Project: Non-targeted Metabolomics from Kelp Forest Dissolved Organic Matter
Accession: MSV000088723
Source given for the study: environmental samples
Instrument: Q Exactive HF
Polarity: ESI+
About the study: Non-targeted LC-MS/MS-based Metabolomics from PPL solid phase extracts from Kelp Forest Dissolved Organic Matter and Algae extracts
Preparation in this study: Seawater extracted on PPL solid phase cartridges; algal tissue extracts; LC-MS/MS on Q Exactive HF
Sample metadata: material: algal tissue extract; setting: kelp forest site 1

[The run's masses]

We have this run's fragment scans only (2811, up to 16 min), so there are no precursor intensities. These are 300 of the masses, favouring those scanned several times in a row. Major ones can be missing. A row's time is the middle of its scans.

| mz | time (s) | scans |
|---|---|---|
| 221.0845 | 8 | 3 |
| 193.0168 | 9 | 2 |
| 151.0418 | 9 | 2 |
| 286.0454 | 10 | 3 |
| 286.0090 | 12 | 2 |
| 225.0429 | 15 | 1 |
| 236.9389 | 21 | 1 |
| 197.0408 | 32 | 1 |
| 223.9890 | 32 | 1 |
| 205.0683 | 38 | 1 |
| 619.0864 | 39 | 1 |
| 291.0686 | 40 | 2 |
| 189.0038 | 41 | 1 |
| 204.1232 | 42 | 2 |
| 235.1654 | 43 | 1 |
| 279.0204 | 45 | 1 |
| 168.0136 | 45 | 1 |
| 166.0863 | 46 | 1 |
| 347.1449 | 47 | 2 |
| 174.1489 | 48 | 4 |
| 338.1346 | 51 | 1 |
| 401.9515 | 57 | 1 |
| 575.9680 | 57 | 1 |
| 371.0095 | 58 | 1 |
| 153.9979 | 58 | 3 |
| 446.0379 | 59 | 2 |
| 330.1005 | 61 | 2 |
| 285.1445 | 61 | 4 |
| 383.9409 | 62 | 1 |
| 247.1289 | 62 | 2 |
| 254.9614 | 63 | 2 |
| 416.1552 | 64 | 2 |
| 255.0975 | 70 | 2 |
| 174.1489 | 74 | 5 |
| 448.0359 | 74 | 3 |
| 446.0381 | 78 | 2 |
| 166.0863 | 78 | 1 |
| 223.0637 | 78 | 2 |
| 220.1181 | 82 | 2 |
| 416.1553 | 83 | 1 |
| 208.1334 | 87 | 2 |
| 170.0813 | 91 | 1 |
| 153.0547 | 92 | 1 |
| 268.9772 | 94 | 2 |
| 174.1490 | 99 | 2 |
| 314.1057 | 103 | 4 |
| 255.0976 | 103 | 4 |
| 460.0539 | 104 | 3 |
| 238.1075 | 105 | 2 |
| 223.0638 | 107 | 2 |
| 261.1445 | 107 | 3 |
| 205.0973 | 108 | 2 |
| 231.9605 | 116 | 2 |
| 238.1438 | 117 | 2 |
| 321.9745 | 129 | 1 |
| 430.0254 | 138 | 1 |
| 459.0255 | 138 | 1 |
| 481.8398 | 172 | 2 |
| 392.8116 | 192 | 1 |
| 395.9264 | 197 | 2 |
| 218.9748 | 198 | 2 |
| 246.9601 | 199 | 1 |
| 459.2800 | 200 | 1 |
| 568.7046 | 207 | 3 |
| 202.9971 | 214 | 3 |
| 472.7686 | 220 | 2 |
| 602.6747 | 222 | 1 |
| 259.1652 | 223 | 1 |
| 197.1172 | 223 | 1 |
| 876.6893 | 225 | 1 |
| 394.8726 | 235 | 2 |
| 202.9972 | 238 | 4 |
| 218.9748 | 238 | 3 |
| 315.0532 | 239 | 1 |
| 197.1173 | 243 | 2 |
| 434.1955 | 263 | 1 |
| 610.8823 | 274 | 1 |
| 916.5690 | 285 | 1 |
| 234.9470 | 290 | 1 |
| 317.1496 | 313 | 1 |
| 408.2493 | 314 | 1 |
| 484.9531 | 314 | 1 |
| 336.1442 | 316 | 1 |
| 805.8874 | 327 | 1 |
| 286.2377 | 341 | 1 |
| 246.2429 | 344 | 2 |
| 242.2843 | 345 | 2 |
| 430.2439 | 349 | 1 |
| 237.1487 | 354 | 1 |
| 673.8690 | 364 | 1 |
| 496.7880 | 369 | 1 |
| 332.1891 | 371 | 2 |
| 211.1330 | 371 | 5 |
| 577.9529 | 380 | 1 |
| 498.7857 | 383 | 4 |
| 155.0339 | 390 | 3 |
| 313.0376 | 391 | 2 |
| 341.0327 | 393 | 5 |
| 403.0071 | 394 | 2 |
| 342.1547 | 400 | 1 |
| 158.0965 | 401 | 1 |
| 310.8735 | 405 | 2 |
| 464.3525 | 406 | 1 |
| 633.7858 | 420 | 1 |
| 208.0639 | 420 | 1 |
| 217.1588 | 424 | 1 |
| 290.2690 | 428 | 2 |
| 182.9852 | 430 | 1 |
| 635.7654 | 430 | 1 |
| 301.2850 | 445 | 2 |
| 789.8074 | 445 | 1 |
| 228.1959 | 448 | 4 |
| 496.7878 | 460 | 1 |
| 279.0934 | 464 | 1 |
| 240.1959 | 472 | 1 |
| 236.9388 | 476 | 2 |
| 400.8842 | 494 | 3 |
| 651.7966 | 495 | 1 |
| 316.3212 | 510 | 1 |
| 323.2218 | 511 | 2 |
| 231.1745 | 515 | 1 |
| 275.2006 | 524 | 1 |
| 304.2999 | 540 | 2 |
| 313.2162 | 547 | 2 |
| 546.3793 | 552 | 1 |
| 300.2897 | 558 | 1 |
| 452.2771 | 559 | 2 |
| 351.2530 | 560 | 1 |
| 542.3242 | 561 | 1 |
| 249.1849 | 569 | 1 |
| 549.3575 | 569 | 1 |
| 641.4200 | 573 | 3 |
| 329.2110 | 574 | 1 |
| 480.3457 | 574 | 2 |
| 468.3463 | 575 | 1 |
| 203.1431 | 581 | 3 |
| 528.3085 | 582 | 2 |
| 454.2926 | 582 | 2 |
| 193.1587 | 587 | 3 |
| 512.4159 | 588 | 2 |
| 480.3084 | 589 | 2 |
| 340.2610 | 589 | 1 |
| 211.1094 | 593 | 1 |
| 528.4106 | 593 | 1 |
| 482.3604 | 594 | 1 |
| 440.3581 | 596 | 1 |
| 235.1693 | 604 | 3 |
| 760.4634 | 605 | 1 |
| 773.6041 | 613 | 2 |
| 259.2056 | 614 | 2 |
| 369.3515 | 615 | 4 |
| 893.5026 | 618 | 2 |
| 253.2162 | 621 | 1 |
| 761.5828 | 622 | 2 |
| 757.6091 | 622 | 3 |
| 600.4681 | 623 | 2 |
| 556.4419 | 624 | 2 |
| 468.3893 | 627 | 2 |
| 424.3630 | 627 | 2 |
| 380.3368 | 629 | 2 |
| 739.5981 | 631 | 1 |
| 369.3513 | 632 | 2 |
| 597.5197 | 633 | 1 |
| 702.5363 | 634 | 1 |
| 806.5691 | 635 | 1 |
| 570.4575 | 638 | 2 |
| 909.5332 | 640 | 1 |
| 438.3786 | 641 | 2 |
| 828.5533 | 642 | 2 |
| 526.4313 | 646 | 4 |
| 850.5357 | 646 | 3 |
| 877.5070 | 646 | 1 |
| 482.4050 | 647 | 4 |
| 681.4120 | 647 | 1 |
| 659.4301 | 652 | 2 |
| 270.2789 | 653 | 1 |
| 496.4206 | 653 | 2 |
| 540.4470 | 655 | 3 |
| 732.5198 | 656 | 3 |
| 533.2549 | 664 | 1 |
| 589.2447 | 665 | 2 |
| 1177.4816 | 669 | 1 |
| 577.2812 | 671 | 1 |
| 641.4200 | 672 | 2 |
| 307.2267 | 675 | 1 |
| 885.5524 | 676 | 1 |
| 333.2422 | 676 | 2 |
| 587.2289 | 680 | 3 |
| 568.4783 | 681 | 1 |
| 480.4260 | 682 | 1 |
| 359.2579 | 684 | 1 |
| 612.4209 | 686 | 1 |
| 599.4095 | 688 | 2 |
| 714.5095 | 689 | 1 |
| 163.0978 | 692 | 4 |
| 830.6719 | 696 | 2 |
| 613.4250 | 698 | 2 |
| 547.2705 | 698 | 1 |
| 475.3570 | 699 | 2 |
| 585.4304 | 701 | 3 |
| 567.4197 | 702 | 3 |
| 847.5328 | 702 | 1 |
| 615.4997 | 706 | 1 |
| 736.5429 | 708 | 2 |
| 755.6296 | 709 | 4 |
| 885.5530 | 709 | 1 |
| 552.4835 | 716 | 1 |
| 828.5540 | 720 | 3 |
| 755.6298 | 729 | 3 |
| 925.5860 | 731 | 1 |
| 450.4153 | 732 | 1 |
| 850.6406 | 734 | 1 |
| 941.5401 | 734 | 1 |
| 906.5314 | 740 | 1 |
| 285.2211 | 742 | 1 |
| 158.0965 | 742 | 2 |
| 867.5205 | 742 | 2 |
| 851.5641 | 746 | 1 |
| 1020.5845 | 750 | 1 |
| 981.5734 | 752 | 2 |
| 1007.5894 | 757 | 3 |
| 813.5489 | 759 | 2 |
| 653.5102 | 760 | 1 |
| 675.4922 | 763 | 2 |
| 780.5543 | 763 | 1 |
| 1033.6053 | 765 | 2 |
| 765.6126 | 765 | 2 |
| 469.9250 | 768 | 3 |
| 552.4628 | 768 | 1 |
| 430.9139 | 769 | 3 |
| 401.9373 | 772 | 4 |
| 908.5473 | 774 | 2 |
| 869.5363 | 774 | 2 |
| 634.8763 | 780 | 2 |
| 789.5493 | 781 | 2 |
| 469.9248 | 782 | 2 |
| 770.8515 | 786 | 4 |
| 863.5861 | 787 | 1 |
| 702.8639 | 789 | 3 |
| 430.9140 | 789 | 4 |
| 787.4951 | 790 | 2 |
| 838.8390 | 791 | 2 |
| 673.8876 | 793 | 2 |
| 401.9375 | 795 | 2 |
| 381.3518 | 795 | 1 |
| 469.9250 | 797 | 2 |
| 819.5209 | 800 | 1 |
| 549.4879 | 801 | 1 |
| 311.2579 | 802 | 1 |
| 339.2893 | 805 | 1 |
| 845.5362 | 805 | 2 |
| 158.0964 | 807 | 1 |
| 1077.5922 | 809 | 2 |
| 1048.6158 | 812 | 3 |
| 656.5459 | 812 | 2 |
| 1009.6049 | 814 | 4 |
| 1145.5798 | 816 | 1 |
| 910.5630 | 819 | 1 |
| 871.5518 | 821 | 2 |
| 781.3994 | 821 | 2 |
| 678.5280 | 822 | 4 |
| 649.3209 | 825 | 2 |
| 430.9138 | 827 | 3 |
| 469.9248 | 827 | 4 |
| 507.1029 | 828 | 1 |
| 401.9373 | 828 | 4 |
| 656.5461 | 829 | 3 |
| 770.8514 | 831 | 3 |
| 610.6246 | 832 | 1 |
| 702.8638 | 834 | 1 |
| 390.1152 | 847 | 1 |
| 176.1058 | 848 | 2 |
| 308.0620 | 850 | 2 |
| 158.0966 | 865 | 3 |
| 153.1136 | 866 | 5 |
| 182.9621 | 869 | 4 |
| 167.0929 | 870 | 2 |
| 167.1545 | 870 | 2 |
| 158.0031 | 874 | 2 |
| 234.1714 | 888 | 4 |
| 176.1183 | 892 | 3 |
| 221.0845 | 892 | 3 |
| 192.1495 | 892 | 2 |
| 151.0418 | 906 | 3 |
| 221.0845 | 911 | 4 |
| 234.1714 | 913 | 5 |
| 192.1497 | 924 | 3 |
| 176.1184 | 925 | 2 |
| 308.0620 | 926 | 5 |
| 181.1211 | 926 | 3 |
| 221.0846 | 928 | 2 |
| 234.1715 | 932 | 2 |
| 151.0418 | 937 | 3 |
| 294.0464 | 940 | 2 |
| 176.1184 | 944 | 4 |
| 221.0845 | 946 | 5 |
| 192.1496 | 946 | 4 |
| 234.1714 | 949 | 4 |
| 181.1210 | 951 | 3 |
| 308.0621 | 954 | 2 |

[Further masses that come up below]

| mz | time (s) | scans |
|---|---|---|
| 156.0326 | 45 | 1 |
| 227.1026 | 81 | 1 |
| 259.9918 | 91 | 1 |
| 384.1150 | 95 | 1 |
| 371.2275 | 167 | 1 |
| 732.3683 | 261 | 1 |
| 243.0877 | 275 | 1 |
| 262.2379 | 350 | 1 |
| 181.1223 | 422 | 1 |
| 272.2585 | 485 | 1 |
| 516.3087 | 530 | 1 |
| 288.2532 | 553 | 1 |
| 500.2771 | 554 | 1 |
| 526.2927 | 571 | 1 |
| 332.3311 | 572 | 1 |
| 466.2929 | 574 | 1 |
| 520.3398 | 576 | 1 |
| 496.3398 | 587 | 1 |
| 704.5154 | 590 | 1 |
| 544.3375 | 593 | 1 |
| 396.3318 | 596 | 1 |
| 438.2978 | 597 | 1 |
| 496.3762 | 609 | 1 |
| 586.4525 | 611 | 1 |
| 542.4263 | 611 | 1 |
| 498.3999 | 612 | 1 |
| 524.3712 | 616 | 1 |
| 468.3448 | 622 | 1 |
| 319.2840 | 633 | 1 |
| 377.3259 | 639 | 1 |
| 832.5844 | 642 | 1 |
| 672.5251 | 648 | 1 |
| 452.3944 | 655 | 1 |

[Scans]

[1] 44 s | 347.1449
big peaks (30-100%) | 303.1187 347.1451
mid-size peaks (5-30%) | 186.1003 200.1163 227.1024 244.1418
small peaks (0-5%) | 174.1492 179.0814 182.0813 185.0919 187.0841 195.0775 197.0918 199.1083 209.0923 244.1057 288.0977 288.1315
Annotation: C14H22N2O8, [M+H]+: Porphyra-334 or an isomer (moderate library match). COC1=C(NC(C(=O)O)C(C)O)CC(O)(CO)CC1=NCC(=O)O.
Peaks: m/z 182.0813 C9H12NO3+; m/z 185.0919 C8H13N2O3+; m/z 195.0775 C9H11N2O3+; m/z 197.0918 C9H13N2O3+; m/z 199.1083 C9H15N2O3+; m/z 209.0923 C10H13N2O3+; m/z 227.1024 C10H15N2O4+; m/z 244.1057 C10H16N2O5+•; m/z 303.1187 C12H19N2O7+ (loss of C2H4O); m/z 347.1451 precursor

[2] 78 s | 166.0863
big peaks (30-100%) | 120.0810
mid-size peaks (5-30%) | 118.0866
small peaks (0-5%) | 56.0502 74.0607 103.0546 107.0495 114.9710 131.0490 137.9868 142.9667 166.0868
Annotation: Likely Phenylalanine, NC(Cc1ccccc1)C(=O)O (C9H11NO2, [M+H]+). Likely class: Carboxylic acids and derivatives.
Candidates for C9H11NO2 [M+H]+, with the chance of each: 89% Phenylalanine, NC(Cc1ccccc1)C(=O)O; 11% not listed
Peaks: m/z 120.0810 C8H10N+ phenylalanine immonium; m/z 166.0868 precursor

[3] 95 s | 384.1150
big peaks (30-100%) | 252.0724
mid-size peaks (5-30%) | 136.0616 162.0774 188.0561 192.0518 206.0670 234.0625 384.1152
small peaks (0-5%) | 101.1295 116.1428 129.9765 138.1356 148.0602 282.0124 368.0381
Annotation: S-N6-succinyladenosine, C14H17N5O8, [M+H]+, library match (level 2). SMILES O=C(O)CC(Nc1ncnc2c1ncn2C1OC(CO)C(O)C1O)C(=O)O.
Peaks: m/z 148.0602 C5H10NO4+; m/z 192.0518 C7H6N5O2+; m/z 234.0625 C9H8N5O3+; m/z 384.1152 precursor

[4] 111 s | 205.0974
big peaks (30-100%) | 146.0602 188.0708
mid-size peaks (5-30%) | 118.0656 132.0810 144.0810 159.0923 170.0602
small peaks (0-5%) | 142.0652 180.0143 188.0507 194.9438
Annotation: Level 2: Tryptophan | C11H12N2O2 | [M+H]+ | NC(Cc1c[nH]c2ccccc12)C(=O)O Alternative with the same formula: O=C(O)CNCc1c[nH]c2ccccc12.
Peaks: m/z 118.0656 C8H8N+ (loss of C3H5NO2); m/z 132.0810 C9H10N+ (loss of C2H3NO2); m/z 142.0652 C10H8N+ (loss of CH5NO2); m/z 144.0810 C10H10N+ (loss of CH3NO2); m/z 146.0602 C9H8NO+ (loss of C2H5NO); m/z 159.0923 C10H11N2+ (loss of CH2O2); m/z 170.0602 C11H8NO+ (loss of H2O + NH3); m/z 188.0708 C11H10NO2+ (loss of NH3)

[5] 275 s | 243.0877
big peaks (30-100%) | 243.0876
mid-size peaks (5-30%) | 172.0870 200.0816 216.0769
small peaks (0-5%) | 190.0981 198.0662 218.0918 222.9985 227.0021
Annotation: [M+H]+ of lumichrome (C12H10N4O2); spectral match. Cc1cc2nc3nc(O)nc(O)c3nc2cc1C.
Peaks: m/z 172.0870 C10H10N3+ (loss of C2HNO2); m/z 198.0662 C11H8N3O+ (loss of CH3NO); m/z 200.0816 C11H10N3O+ (loss of HNCO); m/z 216.0769 C11H10N3O2+ (loss of HCN); m/z 243.0876 precursor

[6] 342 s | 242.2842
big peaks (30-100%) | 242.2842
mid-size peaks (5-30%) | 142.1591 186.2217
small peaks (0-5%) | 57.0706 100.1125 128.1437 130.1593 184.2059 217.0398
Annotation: Tetrabutylammonium, C16H36N, [M]+, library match (level 2). SMILES CCCC[N+](CCCC)(CCCC)CCCC Isomers are not excluded.
Peaks: m/z 100.1125 C6H14N+; m/z 128.1437 C8H18N+; m/z 130.1593 C8H20N+; m/z 142.1591 C9H20N+; m/z 184.2059 C12H26N+ (loss of C4H10); m/z 186.2217 C12H28N+ (loss of C4H8); m/z 242.2842 precursor

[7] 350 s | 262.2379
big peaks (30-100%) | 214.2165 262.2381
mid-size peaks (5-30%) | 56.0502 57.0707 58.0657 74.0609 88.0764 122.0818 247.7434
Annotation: [M+H]+ of C14H31NO3; a weak lead is N,N-bis(2-hydroxyethyl)decan-1-amine oxide, CCCCCCCCCC[N+]([O-])(CCO)CCO or something close to it.
Peaks: m/z 56.0502 C3H6N+; m/z 57.0707 C4H9+; m/z 58.0657 C3H8N+; m/z 74.0609 C3H8NO+; m/z 88.0764 C4H10NO+; m/z 122.0818 C4H12NO3+; m/z 214.2165 C13H28NO+ (loss of CH4O2); m/z 262.2381 precursor

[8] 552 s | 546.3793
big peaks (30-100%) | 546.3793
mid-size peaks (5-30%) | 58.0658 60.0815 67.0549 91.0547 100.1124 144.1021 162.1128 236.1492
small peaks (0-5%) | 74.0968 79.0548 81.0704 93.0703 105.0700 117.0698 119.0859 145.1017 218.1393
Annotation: Fragments are those of a lyso-DGTS or lyso-DGTA betaine lipid. Mass fits LDGTS 22:6, C32H51NO6, as [M+H]+. The chain is known only by its carbons and double bonds.
Peaks: m/z 58.0658 C3H8N+; m/z 67.0549 C5H7+; m/z 74.0968 C4H12N+; m/z 79.0548 C6H7+; m/z 81.0704 C6H9+; m/z 91.0547 C7H7+; m/z 93.0703 C7H9+; m/z 100.1124 C6H14N+; m/z 105.0700 C8H9+; m/z 117.0698 C9H9+; m/z 119.0859 C9H11+; m/z 144.1021 C7H14NO2+; m/z 145.1017 C11H13+; m/z 162.1128 C7H16NO3+; m/z 218.1393 C10H20NO4+; m/z 236.1492 C10H22NO5+; m/z 546.3793 precursor

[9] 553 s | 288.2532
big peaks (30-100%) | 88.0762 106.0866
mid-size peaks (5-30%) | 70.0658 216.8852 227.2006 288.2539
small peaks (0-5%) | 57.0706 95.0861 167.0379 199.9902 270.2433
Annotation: Putatively Lauryl diethanolamide (C16H33NO3, [M+H]+): CCCCCCCCCCCC(=O)N(CCO)CCO Chain isomers are possible.
Peaks: m/z 57.0706 C4H9+; m/z 70.0658 C4H8N+; m/z 88.0762 C4H10NO+; m/z 95.0861 C7H11+; m/z 106.0866 C4H12NO2+; m/z 227.2006 C14H27O2+ (loss of C2H7NO); m/z 270.2433 C16H32NO2+ (loss of H2O); m/z 288.2539 precursor

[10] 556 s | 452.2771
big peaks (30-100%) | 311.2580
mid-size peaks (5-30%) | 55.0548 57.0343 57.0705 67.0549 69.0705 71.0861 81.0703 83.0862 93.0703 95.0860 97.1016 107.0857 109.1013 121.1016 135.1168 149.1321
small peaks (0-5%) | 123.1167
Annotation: LPE 16:1, C21H42NO7P, [M+H]+; lysophosphatidylethanolamine by its class-specific fragments. The chain is known only by its carbons and double bonds.
Peaks: m/z 55.0548 C4H7+; m/z 57.0343 C3H5O+; m/z 57.0705 C4H9+; m/z 67.0549 C5H7+; m/z 69.0705 C5H9+; m/z 71.0861 C5H11+; m/z 81.0703 C6H9+; m/z 83.0862 C6H11+; m/z 93.0703 C7H9+; m/z 95.0860 C7H11+; m/z 97.1016 C7H13+; m/z 107.0857 C8H11+; m/z 109.1013 C8H13+; m/z 121.1016 C9H13+; m/z 123.1167 C9H15+; m/z 135.1168 C10H15+; m/z 149.1321 C11H17+; m/z 311.2580 C19H35O3+

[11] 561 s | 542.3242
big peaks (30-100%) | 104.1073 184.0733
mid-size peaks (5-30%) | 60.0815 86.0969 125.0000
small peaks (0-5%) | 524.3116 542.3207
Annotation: Level 3: LPC 20:5 | C28H48NO7P | [M+H]+. Double-bond position and branching are not determined.
Peaks: m/z 60.0815 C3H10N+; m/z 86.0969 C5H12N+; m/z 104.1073 C5H14NO+; m/z 125.0000 C2H6O4P+; m/z 184.0733 C5H15NO4P+; m/z 542.3207 precursor

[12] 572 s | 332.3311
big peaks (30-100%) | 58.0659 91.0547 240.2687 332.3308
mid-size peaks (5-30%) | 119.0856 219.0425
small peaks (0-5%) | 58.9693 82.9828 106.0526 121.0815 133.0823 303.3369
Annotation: [M]+ of C23H42N: Benzyl-dimethyl-tetradecylammonium, CCCCCCCCCCCCCC[N+](C)(C)Cc1ccccc1, or an isomer much like it. Likely class: Benzene and substituted derivatives.
Peaks: m/z 58.0659 C3H8N+; m/z 91.0547 C7H7+; m/z 119.0856 C9H11+; m/z 240.2687 C16H34N+ (loss of C7H8); m/z 332.3308 precursor

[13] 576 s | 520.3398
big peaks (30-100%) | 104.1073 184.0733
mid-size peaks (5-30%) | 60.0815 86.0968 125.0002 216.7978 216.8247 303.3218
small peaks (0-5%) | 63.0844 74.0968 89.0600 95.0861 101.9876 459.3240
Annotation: Level 3: LPC 18:2 | C26H50NO7P | [M+H]+. The chain is known only by its carbons and double bonds.
Peaks: m/z 60.0815 C3H10N+; m/z 74.0968 C4H12N+; m/z 86.0968 C5H12N+; m/z 104.1073 C5H14NO+; m/z 125.0002 C2H6O4P+; m/z 184.0733 C5H15NO4P+

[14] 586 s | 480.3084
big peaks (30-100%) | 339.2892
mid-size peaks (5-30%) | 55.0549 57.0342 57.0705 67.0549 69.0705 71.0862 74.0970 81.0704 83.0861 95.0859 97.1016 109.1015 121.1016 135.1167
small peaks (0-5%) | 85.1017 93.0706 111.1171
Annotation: Lipid: LPE 18:1 (C23H46NO7P, [M+H]+). The chain is known only by its carbons and double bonds.
Peaks: m/z 55.0549 C4H7+; m/z 57.0342 C3H5O+; m/z 57.0705 C4H9+; m/z 67.0549 C5H7+; m/z 69.0705 C5H9+; m/z 71.0862 C5H11+; m/z 74.0970 C4H12N+; m/z 81.0704 C6H9+; m/z 83.0861 C6H11+; m/z 85.1017 C6H13+; m/z 93.0706 C7H9+; m/z 95.0859 C7H11+; m/z 97.1016 C7H13+; m/z 109.1015 C8H13+; m/z 111.1171 C8H15+; m/z 121.1016 C9H13+; m/z 135.1167 C10H15+; m/z 339.2892 C21H39O3+

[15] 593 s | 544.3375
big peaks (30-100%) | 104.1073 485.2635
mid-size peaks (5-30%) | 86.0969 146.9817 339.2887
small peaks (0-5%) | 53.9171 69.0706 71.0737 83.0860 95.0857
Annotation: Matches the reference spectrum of LPC 18:1: C26H52NO7P, ion [M+Na]+.
Peaks: m/z 83.0860 C6H11+; m/z 86.0969 C5H12N+; m/z 95.0857 C7H11+; m/z 104.1073 C5H14NO+; m/z 146.9817 C2H5NaO4P+; m/z 339.2887 C19H40NaO3+

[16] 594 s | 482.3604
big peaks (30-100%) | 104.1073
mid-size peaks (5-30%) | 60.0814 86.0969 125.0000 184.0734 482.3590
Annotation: LPC O-16:0, C24H52NO6P, [M+H]+ (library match). Branching and the place of the chain on the backbone are not determined. Belongs to ether lysophosphatidylcholine.
Peaks: m/z 60.0814 C3H10N+; m/z 86.0969 C5H12N+; m/z 104.1073 C5H14NO+; m/z 125.0000 C2H6O4P+; m/z 184.0734 C5H15NO4P+; m/z 482.3590 precursor

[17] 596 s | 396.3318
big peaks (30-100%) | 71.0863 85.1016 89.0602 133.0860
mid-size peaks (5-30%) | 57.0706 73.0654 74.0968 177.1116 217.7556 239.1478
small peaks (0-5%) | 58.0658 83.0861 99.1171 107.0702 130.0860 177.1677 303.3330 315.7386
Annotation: [M+NH4]+ of C20H42O6; a weak lead is 2-[2-[2-[2-(2-decoxyethoxy)ethoxy]ethoxy]ethoxy]ethanol, CCCCCCCCCCOCCOCCOCCOCCOCCO or something close to it. Likely class: Organooxygen compounds.
Peaks: m/z 57.0706 C4H9+; m/z 71.0863 C5H11+; m/z 73.0654 C4H9O+; m/z 85.1016 C6H13+; m/z 89.0602 C4H9O2+; m/z 133.0860 C6H13O3+; m/z 177.1116 C8H17O4+

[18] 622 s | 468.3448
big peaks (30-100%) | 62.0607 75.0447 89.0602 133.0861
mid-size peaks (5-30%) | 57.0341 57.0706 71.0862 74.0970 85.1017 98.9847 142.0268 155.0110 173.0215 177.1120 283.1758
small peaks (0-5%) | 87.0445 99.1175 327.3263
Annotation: A weak lead: LPE O-18:0, C23H50NO6P, [M+H]+.
Peaks: m/z 57.0341 C3H5O+; m/z 57.0706 C4H9+; m/z 62.0607 C2H8NO+; m/z 71.0862 C5H11+; m/z 74.0970 C4H12N+; m/z 75.0447 C3H7O2+; m/z 85.1017 C6H13+; m/z 87.0445 C4H7O2+; m/z 98.9847 H4O4P+; m/z 142.0268 C2H9NO4P+; m/z 155.0110 C3H8O5P+; m/z 173.0215 C3H10O6P+; m/z 327.3263 C21H43O2+

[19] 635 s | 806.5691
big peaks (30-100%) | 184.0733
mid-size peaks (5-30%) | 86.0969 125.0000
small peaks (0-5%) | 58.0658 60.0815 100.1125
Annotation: Lipid: PC 38:6 (C46H80NO8P, [M+H]+).
Peaks: m/z 60.0815 C3H10N+; m/z 86.0969 C5H12N+; m/z 125.0000 C2H6O4P+; m/z 184.0733 C5H15NO4P+

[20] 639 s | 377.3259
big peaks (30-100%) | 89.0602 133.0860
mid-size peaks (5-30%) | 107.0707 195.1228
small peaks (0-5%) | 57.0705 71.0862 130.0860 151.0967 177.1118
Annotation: [M+H]+ of C21H44O5; a weak lead is 2-[2-[2-(2-tridecoxyethoxy)ethoxy]ethoxy]ethanol, CCCCCCCCCCCCCOCCOCCOCCOCCO or something close to it. Likely class: Organooxygen compounds.
Peaks: m/z 107.0707 C4H11O3+; m/z 151.0967 C6H15O4+; m/z 195.1228 C8H19O5+

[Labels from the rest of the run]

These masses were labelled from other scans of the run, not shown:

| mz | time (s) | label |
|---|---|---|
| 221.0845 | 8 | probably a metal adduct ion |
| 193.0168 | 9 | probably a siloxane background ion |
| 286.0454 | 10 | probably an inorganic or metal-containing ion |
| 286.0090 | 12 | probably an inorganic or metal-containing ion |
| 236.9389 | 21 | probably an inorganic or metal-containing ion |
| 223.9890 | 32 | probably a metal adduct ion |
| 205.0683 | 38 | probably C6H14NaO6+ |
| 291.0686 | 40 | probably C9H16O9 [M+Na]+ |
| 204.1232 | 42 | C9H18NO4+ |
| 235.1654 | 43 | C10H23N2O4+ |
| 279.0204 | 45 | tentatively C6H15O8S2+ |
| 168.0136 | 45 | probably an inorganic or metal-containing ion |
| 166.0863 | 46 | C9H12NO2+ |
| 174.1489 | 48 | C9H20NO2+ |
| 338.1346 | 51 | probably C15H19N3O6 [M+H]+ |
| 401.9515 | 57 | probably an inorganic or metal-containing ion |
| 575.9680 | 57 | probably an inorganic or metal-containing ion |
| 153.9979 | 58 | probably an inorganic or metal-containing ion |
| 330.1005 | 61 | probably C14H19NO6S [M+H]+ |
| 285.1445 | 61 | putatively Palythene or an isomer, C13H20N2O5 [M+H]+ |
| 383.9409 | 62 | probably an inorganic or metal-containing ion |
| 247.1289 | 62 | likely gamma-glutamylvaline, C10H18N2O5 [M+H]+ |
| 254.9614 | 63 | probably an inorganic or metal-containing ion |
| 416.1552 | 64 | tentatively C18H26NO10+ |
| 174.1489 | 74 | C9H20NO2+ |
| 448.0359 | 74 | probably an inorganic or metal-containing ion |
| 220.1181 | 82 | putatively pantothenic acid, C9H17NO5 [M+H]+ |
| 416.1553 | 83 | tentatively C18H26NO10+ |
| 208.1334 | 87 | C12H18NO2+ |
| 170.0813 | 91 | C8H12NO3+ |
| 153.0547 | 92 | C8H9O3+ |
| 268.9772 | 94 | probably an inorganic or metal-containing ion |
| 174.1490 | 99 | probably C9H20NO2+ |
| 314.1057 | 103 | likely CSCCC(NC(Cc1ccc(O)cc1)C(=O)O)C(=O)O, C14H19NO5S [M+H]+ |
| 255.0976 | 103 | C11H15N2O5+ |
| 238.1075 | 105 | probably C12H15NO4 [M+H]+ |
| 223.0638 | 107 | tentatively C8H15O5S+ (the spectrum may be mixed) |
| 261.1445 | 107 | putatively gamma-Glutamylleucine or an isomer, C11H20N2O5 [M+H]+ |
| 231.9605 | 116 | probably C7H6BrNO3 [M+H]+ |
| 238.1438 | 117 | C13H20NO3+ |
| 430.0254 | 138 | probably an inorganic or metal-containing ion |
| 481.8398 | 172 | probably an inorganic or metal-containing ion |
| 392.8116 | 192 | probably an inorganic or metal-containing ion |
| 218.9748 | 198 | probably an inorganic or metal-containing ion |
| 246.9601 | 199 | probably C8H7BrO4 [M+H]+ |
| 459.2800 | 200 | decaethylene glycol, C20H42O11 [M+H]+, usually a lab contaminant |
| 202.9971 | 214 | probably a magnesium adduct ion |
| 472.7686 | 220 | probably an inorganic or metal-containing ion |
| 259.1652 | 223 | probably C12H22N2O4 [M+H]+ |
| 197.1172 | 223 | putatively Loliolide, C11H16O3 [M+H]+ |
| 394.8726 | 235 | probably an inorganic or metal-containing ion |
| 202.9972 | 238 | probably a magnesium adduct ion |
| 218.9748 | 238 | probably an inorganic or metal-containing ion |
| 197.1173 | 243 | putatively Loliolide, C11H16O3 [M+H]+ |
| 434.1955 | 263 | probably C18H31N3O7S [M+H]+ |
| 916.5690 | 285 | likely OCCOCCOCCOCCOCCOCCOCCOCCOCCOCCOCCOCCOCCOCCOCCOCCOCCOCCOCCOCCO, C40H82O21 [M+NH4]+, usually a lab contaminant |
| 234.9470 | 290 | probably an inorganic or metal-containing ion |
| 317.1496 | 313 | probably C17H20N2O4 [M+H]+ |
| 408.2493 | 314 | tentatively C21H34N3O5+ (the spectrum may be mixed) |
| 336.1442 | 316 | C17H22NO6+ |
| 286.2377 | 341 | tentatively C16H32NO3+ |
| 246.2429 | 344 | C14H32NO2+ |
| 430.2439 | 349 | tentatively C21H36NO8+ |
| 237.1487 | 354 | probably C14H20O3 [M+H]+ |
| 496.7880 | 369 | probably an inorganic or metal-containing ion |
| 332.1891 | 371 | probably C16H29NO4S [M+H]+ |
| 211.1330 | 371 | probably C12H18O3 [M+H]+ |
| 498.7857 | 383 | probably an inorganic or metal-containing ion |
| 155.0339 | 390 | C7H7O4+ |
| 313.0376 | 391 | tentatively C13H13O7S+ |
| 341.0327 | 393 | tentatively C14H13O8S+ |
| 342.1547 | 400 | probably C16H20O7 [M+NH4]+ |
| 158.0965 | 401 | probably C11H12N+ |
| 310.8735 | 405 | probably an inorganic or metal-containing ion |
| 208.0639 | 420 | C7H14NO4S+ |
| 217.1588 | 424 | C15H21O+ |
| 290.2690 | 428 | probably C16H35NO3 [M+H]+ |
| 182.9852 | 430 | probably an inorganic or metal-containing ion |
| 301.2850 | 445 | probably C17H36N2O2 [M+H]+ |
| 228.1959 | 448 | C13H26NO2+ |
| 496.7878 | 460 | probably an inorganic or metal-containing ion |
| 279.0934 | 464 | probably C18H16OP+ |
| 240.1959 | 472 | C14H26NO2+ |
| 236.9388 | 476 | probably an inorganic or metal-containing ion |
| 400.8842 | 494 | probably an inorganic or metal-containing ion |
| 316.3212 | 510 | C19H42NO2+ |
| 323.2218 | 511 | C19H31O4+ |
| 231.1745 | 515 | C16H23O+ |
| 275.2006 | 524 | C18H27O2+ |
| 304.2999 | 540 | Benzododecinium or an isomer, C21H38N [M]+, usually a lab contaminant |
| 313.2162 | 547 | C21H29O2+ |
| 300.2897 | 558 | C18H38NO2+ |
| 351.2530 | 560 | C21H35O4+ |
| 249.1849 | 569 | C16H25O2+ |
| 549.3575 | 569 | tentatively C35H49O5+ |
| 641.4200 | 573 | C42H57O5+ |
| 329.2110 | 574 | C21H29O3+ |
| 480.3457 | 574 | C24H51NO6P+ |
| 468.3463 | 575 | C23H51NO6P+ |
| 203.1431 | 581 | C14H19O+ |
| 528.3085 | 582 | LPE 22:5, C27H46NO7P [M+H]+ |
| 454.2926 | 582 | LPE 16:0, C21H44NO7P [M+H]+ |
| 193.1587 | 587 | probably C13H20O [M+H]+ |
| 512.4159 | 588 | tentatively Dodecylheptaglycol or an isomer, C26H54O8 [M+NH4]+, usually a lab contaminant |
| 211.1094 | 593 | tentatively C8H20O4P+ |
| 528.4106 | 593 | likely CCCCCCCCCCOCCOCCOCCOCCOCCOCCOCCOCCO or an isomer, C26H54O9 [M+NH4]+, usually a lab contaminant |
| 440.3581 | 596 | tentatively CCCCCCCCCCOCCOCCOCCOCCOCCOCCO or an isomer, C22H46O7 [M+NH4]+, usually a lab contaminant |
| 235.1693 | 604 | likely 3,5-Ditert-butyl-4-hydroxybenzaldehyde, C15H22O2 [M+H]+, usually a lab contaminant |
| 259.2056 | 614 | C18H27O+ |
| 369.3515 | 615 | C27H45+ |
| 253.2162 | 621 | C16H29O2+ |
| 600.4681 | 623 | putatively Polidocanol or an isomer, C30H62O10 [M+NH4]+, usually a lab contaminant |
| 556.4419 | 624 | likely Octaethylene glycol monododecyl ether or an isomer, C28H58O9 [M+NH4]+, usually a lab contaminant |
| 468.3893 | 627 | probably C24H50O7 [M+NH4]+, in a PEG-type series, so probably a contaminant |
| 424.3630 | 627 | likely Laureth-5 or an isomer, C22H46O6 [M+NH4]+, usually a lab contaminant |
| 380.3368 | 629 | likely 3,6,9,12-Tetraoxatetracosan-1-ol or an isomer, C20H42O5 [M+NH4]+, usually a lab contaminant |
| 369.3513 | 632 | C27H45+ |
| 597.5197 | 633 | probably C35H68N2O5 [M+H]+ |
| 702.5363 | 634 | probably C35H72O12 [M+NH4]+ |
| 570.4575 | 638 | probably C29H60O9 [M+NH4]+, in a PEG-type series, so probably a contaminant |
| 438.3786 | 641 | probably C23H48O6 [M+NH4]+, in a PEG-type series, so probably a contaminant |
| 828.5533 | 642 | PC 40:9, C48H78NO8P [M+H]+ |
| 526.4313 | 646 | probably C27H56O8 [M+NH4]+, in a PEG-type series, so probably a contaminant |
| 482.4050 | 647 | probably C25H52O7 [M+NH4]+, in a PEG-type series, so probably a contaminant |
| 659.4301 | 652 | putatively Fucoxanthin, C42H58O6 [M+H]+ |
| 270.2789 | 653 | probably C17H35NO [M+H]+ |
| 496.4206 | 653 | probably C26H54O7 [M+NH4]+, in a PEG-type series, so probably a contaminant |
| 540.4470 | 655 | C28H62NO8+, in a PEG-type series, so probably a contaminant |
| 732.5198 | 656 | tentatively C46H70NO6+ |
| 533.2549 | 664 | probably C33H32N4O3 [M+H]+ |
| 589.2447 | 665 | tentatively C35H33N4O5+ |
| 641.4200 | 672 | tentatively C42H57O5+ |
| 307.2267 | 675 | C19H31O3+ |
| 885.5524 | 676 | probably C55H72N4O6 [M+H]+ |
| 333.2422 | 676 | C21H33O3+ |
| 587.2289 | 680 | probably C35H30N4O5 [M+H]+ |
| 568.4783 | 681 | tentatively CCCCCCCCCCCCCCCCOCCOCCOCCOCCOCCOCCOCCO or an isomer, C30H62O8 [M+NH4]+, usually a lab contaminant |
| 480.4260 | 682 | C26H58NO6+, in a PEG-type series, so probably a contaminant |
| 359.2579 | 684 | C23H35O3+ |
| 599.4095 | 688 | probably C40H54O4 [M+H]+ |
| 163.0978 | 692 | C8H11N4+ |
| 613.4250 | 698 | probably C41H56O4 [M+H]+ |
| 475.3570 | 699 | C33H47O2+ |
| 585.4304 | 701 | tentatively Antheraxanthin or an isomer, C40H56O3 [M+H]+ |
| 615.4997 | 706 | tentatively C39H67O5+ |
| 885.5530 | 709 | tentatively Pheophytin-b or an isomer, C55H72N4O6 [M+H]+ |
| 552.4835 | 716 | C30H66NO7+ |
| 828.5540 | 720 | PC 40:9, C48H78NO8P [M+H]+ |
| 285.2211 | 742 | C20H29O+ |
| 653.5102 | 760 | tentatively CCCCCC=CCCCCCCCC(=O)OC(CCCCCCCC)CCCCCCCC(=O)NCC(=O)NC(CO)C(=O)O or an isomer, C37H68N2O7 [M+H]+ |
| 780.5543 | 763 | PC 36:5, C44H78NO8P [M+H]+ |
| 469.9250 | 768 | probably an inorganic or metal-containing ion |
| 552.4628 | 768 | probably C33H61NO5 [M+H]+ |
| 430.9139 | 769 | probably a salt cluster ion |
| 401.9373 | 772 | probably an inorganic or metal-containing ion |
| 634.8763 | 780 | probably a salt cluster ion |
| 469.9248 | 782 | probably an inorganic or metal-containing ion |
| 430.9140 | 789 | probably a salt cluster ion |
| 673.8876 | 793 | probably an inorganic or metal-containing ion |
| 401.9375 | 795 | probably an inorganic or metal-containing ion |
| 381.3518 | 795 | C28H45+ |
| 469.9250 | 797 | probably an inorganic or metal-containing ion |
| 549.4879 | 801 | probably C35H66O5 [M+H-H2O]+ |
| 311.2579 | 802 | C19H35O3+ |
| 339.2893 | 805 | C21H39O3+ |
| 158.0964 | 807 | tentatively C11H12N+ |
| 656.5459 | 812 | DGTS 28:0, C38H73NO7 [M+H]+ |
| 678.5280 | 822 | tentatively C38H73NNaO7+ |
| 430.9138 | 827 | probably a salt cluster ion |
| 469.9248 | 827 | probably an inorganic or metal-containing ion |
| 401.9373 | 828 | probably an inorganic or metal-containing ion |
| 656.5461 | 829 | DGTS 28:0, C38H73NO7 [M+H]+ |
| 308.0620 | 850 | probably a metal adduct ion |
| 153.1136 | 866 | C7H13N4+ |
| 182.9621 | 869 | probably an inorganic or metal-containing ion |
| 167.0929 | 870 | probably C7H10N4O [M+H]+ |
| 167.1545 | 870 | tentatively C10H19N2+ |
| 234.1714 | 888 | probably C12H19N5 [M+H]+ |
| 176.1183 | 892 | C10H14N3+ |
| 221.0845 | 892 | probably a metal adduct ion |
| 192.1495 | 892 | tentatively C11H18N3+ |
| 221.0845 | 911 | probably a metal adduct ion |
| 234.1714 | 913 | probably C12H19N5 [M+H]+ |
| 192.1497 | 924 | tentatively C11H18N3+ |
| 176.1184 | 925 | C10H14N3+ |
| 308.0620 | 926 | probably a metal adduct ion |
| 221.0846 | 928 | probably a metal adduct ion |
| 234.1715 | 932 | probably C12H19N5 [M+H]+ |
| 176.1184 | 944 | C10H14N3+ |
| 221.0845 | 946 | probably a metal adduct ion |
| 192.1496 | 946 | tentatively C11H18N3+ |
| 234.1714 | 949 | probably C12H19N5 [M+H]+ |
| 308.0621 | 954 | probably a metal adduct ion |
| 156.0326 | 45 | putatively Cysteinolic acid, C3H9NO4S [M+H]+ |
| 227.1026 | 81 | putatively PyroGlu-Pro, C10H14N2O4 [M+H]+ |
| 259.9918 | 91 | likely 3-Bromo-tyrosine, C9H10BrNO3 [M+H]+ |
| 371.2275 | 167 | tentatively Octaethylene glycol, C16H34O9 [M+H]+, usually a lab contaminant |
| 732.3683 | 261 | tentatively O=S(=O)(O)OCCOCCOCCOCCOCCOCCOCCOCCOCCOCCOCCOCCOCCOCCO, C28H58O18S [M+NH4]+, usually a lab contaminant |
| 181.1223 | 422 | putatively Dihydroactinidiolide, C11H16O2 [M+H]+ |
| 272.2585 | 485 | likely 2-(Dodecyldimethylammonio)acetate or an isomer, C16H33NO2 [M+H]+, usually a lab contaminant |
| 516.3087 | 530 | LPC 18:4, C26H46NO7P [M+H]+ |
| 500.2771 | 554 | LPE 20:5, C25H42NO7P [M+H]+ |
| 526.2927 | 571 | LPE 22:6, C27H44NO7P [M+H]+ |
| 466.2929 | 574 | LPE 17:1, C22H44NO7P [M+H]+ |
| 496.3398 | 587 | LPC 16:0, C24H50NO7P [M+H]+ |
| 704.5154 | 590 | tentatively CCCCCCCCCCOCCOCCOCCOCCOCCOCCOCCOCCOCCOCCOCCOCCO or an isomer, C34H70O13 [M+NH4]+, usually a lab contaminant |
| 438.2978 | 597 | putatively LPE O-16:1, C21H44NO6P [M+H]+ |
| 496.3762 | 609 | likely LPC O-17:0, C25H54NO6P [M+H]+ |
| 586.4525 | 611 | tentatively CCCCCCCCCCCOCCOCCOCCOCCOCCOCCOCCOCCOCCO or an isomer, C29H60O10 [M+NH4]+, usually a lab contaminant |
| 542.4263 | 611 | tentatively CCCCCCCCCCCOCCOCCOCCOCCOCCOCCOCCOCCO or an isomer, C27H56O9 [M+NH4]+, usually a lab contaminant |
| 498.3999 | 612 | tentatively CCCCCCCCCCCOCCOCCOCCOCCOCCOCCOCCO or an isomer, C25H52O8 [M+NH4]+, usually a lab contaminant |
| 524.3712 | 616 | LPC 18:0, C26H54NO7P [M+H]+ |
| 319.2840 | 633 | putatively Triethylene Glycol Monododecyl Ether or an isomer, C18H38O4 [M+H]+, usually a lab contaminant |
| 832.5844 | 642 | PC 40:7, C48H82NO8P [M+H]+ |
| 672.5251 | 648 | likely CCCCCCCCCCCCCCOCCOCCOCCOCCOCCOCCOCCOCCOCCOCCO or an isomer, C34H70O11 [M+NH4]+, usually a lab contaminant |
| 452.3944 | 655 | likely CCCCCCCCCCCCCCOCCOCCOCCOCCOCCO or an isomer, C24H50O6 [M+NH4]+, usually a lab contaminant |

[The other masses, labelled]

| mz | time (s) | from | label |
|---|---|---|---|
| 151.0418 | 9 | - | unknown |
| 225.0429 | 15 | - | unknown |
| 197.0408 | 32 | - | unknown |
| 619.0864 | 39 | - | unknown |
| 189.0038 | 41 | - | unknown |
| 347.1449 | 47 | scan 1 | tentatively Porphyra-334 or an isomer, C14H22N2O8 [M+H]+ |
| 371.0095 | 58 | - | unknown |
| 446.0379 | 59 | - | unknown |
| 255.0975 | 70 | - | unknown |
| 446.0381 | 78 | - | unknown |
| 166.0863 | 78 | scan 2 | likely Phenylalanine, C9H11NO2 [M+H]+ |
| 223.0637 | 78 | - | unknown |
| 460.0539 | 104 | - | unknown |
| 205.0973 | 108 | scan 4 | putatively Tryptophan or an isomer, C11H12N2O2 [M+H]+ |
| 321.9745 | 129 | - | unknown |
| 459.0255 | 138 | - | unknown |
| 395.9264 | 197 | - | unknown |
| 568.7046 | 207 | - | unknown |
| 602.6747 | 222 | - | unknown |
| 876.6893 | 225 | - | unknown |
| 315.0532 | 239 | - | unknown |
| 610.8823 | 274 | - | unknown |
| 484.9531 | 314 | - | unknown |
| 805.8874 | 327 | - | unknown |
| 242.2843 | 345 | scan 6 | putatively Tetrabutylammonium, C16H36N [M]+, usually a lab contaminant |
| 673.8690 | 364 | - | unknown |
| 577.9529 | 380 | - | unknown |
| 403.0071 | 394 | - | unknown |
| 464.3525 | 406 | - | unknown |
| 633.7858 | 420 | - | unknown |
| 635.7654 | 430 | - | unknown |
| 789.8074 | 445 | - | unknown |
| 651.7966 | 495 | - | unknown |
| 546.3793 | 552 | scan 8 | LDGTS 22:6, C32H51NO6 [M+H]+ |
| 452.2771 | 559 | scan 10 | LPE 16:1, C21H42NO7P [M+H]+ |
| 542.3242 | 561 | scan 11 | LPC 20:5, C28H48NO7P [M+H]+ |
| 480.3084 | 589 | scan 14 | LPE 18:1, C23H46NO7P [M+H]+ |
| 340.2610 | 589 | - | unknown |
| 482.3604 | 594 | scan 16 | putatively LPC O-16:0, C24H52NO6P [M+H]+ |
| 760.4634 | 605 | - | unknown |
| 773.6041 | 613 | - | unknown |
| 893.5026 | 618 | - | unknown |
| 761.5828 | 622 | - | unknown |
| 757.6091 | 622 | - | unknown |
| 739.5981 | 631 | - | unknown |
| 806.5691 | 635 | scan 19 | PC 38:6, C46H80NO8P [M+H]+ |
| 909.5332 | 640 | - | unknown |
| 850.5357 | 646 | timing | probably [M+Na]+ of the molecule that gives 828.5533 (PC 40:9) |
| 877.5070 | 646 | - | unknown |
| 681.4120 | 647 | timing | probably [M+Na]+ of the molecule that gives 659.4301 (putatively Fucoxanthin) |
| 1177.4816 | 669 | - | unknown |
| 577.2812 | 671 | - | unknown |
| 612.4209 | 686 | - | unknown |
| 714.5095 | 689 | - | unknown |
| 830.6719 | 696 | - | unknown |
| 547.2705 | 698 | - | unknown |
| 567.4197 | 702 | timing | probably [M+H-H2O]+ of the molecule that gives 585.4304 (tentatively Antheraxanthin or an isomer) |
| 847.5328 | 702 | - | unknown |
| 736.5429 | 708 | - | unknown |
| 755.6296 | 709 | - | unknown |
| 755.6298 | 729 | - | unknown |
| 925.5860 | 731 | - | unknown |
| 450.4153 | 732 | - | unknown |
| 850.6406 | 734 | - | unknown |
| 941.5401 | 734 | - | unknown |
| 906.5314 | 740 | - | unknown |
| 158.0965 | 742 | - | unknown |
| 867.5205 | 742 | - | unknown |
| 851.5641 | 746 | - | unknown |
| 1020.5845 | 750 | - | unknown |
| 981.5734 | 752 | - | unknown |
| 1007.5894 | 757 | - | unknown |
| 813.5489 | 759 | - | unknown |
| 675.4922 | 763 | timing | probably [M+Na]+ of the molecule that gives 653.5102 (C37H68N2O7) |
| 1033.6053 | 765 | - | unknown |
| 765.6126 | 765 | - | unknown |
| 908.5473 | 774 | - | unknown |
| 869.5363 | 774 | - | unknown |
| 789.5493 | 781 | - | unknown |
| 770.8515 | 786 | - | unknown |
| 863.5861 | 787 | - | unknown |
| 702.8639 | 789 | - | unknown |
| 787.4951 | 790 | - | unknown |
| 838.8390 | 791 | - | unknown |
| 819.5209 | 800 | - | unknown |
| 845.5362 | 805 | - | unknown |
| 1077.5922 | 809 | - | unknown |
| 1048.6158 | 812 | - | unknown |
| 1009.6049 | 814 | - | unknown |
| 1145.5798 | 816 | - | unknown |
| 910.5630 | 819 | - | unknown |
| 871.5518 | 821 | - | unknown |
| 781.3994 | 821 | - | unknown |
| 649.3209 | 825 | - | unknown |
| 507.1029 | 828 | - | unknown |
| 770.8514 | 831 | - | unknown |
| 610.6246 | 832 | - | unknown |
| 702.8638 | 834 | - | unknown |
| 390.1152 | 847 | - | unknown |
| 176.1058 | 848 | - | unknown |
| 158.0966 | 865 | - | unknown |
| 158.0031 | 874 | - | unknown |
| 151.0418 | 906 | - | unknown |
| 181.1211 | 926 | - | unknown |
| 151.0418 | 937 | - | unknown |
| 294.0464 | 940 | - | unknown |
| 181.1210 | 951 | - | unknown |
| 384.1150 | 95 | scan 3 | putatively S-N6-succinyladenosine, C14H17N5O8 [M+H]+ |
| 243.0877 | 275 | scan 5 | putatively lumichrome, C12H10N4O2 [M+H]+ |
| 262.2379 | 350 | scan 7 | tentatively N,N-bis(2-hydroxyethyl)decan-1-amine oxide or an isomer, C14H31NO3 [M+H]+, usually a lab contaminant |
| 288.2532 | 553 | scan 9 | putatively Lauryl diethanolamide or an isomer, C16H33NO3 [M+H]+, usually a lab contaminant |
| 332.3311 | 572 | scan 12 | Benzyl-dimethyl-tetradecylammonium or an isomer, C23H42N [M]+, usually a lab contaminant |
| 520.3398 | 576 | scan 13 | LPC 18:2, C26H50NO7P [M+H]+ |
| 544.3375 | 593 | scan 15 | putatively LPC 18:1, C26H52NO7P [M+Na]+ |
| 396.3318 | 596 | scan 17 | tentatively 2-[2-[2-[2-(2-decoxyethoxy)ethoxy]ethoxy]ethoxy]ethanol or an isomer, C20H42O6 [M+NH4]+, usually a lab contaminant |
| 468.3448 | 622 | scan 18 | tentatively LPE O-18:0, C23H50NO6P [M+H]+ |
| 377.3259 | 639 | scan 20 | tentatively 2-[2-[2-(2-tridecoxyethoxy)ethoxy]ethoxy]ethanol or an isomer, C21H44O5 [M+H]+, usually a lab contaminant |

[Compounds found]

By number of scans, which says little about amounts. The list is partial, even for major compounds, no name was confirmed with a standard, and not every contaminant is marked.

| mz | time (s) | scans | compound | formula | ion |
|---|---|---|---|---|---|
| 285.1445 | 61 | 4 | putatively Palythene or an isomer | C13H20N2O5 | [M+H]+ |
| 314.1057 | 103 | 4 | likely CSCCC(NC(Cc1ccc(O)cc1)C(=O)O)C(=O)O | C14H19NO5S | [M+H]+ |
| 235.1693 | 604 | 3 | likely 3,5-Ditert-butyl-4-hydroxybenzaldehyde, usually a lab contaminant | C15H22O2 | [M+H]+ |
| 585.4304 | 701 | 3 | tentatively Antheraxanthin or an isomer | C40H56O3 | [M+H]+ |
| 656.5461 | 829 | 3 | DGTS 28:0 | C38H73NO7 | [M+H]+ |
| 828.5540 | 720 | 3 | PC 40:9 | C48H78NO8P | [M+H]+ |
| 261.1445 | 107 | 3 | putatively gamma-Glutamylleucine or an isomer | C11H20N2O5 | [M+H]+ |
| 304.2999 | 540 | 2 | Benzododecinium or an isomer, usually a lab contaminant | C21H38N | [M]+ |
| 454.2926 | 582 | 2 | LPE 16:0 | C21H44NO7P | [M+H]+ |
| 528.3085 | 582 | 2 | LPE 22:5 | C27H46NO7P | [M+H]+ |
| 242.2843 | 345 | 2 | putatively Tetrabutylammonium, usually a lab contaminant | C16H36N | [M]+ |
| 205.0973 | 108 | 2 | putatively Tryptophan or an isomer | C11H12N2O2 | [M+H]+ |
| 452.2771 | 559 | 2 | LPE 16:1 | C21H42NO7P | [M+H]+ |
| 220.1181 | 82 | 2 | putatively pantothenic acid | C9H17NO5 | [M+H]+ |
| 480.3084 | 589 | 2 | LPE 18:1 | C23H46NO7P | [M+H]+ |
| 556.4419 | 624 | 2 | likely Octaethylene glycol monododecyl ether or an isomer, usually a lab contaminant | C28H58O9 | [M+NH4]+ |
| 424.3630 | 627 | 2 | likely Laureth-5 or an isomer, usually a lab contaminant | C22H46O6 | [M+NH4]+ |
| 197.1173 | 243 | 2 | putatively Loliolide | C11H16O3 | [M+H]+ |
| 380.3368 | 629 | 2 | likely 3,6,9,12-Tetraoxatetracosan-1-ol or an isomer, usually a lab contaminant | C20H42O5 | [M+NH4]+ |
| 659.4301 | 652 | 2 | putatively Fucoxanthin | C42H58O6 | [M+H]+ |
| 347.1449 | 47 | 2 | tentatively Porphyra-334 or an isomer | C14H22N2O8 | [M+H]+ |
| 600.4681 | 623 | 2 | putatively Polidocanol or an isomer, usually a lab contaminant | C30H62O10 | [M+NH4]+ |
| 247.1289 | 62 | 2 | likely gamma-glutamylvaline | C10H18N2O5 | [M+H]+ |
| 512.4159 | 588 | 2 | tentatively Dodecylheptaglycol or an isomer, usually a lab contaminant | C26H54O8 | [M+NH4]+ |
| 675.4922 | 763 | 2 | tentatively CCCCCC=CCCCCCCCC(=O)OC(CCCCCCCC)CCCCCCCC(=O)NCC(=O)NC(CO)C(=O)O or an isomer | C37H68N2O7 | probably [M+Na]+ |
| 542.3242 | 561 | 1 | LPC 20:5 | C28H48NO7P | [M+H]+ |
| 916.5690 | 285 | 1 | likely OCCOCCOCCOCCOCCOCCOCCOCCOCCOCCOCCOCCOCCOCCOCCOCCOCCOCCOCCOCCO, usually a lab contaminant | C40H82O21 | [M+NH4]+ |
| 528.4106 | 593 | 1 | likely CCCCCCCCCCOCCOCCOCCOCCOCCOCCOCCOCCO or an isomer, usually a lab contaminant | C26H54O9 | [M+NH4]+ |
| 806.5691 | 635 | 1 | PC 38:6 | C46H80NO8P | [M+H]+ |
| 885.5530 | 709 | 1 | tentatively Pheophytin-b or an isomer | C55H72N4O6 | [M+H]+ |
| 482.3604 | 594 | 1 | putatively LPC O-16:0 | C24H52NO6P | [M+H]+ |
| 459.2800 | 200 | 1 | decaethylene glycol, usually a lab contaminant | C20H42O11 | [M+H]+ |
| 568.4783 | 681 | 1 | tentatively CCCCCCCCCCCCCCCCOCCOCCOCCOCCOCCOCCOCCO or an isomer, usually a lab contaminant | C30H62O8 | [M+NH4]+ |
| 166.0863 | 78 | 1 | likely Phenylalanine | C9H11NO2 | [M+H]+ |
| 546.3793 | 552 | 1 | LDGTS 22:6 | C32H51NO6 | [M+H]+ |
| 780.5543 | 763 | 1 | PC 36:5 | C44H78NO8P | [M+H]+ |
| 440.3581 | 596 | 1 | tentatively CCCCCCCCCCOCCOCCOCCOCCOCCOCCO or an isomer, usually a lab contaminant | C22H46O7 | [M+NH4]+ |
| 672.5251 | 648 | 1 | likely CCCCCCCCCCCCCCOCCOCCOCCOCCOCCOCCOCCOCCOCCOCCO or an isomer, usually a lab contaminant | C34H70O11 | [M+NH4]+ |
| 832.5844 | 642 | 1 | PC 40:7 | C48H82NO8P | [M+H]+ |
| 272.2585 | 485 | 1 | likely 2-(Dodecyldimethylammonio)acetate or an isomer, usually a lab contaminant | C16H33NO2 | [M+H]+ |
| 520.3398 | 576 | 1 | LPC 18:2 | C26H50NO7P | [M+H]+ |
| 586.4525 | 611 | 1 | tentatively CCCCCCCCCCCOCCOCCOCCOCCOCCOCCOCCOCCOCCO or an isomer, usually a lab contaminant | C29H60O10 | [M+NH4]+ |
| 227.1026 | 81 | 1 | putatively PyroGlu-Pro | C10H14N2O4 | [M+H]+ |
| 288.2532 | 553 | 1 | putatively Lauryl diethanolamide or an isomer, usually a lab contaminant | C16H33NO3 | [M+H]+ |
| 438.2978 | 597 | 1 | putatively LPE O-16:1 | C21H44NO6P | [M+H]+ |
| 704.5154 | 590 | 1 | tentatively CCCCCCCCCCOCCOCCOCCOCCOCCOCCOCCOCCOCCOCCOCCOCCO or an isomer, usually a lab contaminant | C34H70O13 | [M+NH4]+ |
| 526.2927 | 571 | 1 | LPE 22:6 | C27H44NO7P | [M+H]+ |
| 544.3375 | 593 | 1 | putatively LPC 18:1 | C26H52NO7P | [M+Na]+ |
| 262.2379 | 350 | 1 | tentatively N,N-bis(2-hydroxyethyl)decan-1-amine oxide or an isomer, usually a lab contaminant | C14H31NO3 | [M+H]+ |
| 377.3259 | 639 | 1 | tentatively 2-[2-[2-(2-tridecoxyethoxy)ethoxy]ethoxy]ethanol or an isomer, usually a lab contaminant | C21H44O5 | [M+H]+ |
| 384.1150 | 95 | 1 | putatively S-N6-succinyladenosine | C14H17N5O8 | [M+H]+ |
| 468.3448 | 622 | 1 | tentatively LPE O-18:0 | C23H50NO6P | [M+H]+ |
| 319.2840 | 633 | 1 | putatively Triethylene Glycol Monododecyl Ether or an isomer, usually a lab contaminant | C18H38O4 | [M+H]+ |
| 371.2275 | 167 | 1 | tentatively Octaethylene glycol, usually a lab contaminant | C16H34O9 | [M+H]+ |
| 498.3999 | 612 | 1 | tentatively CCCCCCCCCCCOCCOCCOCCOCCOCCOCCOCCO or an isomer, usually a lab contaminant | C25H52O8 | [M+NH4]+ |
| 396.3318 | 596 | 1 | tentatively 2-[2-[2-[2-(2-decoxyethoxy)ethoxy]ethoxy]ethoxy]ethanol or an isomer, usually a lab contaminant | C20H42O6 | [M+NH4]+ |
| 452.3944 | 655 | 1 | likely CCCCCCCCCCCCCCOCCOCCOCCOCCOCCO or an isomer, usually a lab contaminant | C24H50O6 | [M+NH4]+ |
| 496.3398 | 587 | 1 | LPC 16:0 | C24H50NO7P | [M+H]+ |
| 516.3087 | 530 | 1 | LPC 18:4 | C26H46NO7P | [M+H]+ |
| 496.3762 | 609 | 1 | likely LPC O-17:0 | C25H54NO6P | [M+H]+ |
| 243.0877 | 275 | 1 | putatively lumichrome | C12H10N4O2 | [M+H]+ |
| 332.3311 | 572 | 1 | Benzyl-dimethyl-tetradecylammonium or an isomer, usually a lab contaminant | C23H42N | [M]+ |
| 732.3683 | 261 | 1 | tentatively O=S(=O)(O)OCCOCCOCCOCCOCCOCCOCCOCCOCCOCCOCCOCCOCCOCCO, usually a lab contaminant | C28H58O18S | [M+NH4]+ |
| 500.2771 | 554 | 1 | LPE 20:5 | C25H42NO7P | [M+H]+ |
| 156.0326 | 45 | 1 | putatively Cysteinolic acid | C3H9NO4S | [M+H]+ |
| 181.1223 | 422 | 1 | putatively Dihydroactinidiolide | C11H16O2 | [M+H]+ |
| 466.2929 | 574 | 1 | LPE 17:1 | C22H44NO7P | [M+H]+ |
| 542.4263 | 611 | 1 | tentatively CCCCCCCCCCCOCCOCCOCCOCCOCCOCCOCCOCCO or an isomer, usually a lab contaminant | C27H56O9 | [M+NH4]+ |
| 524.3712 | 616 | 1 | LPC 18:0 | C26H54NO7P | [M+H]+ |
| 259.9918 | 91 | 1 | likely 3-Bromo-tyrosine | C9H10BrNO3 | [M+H]+ |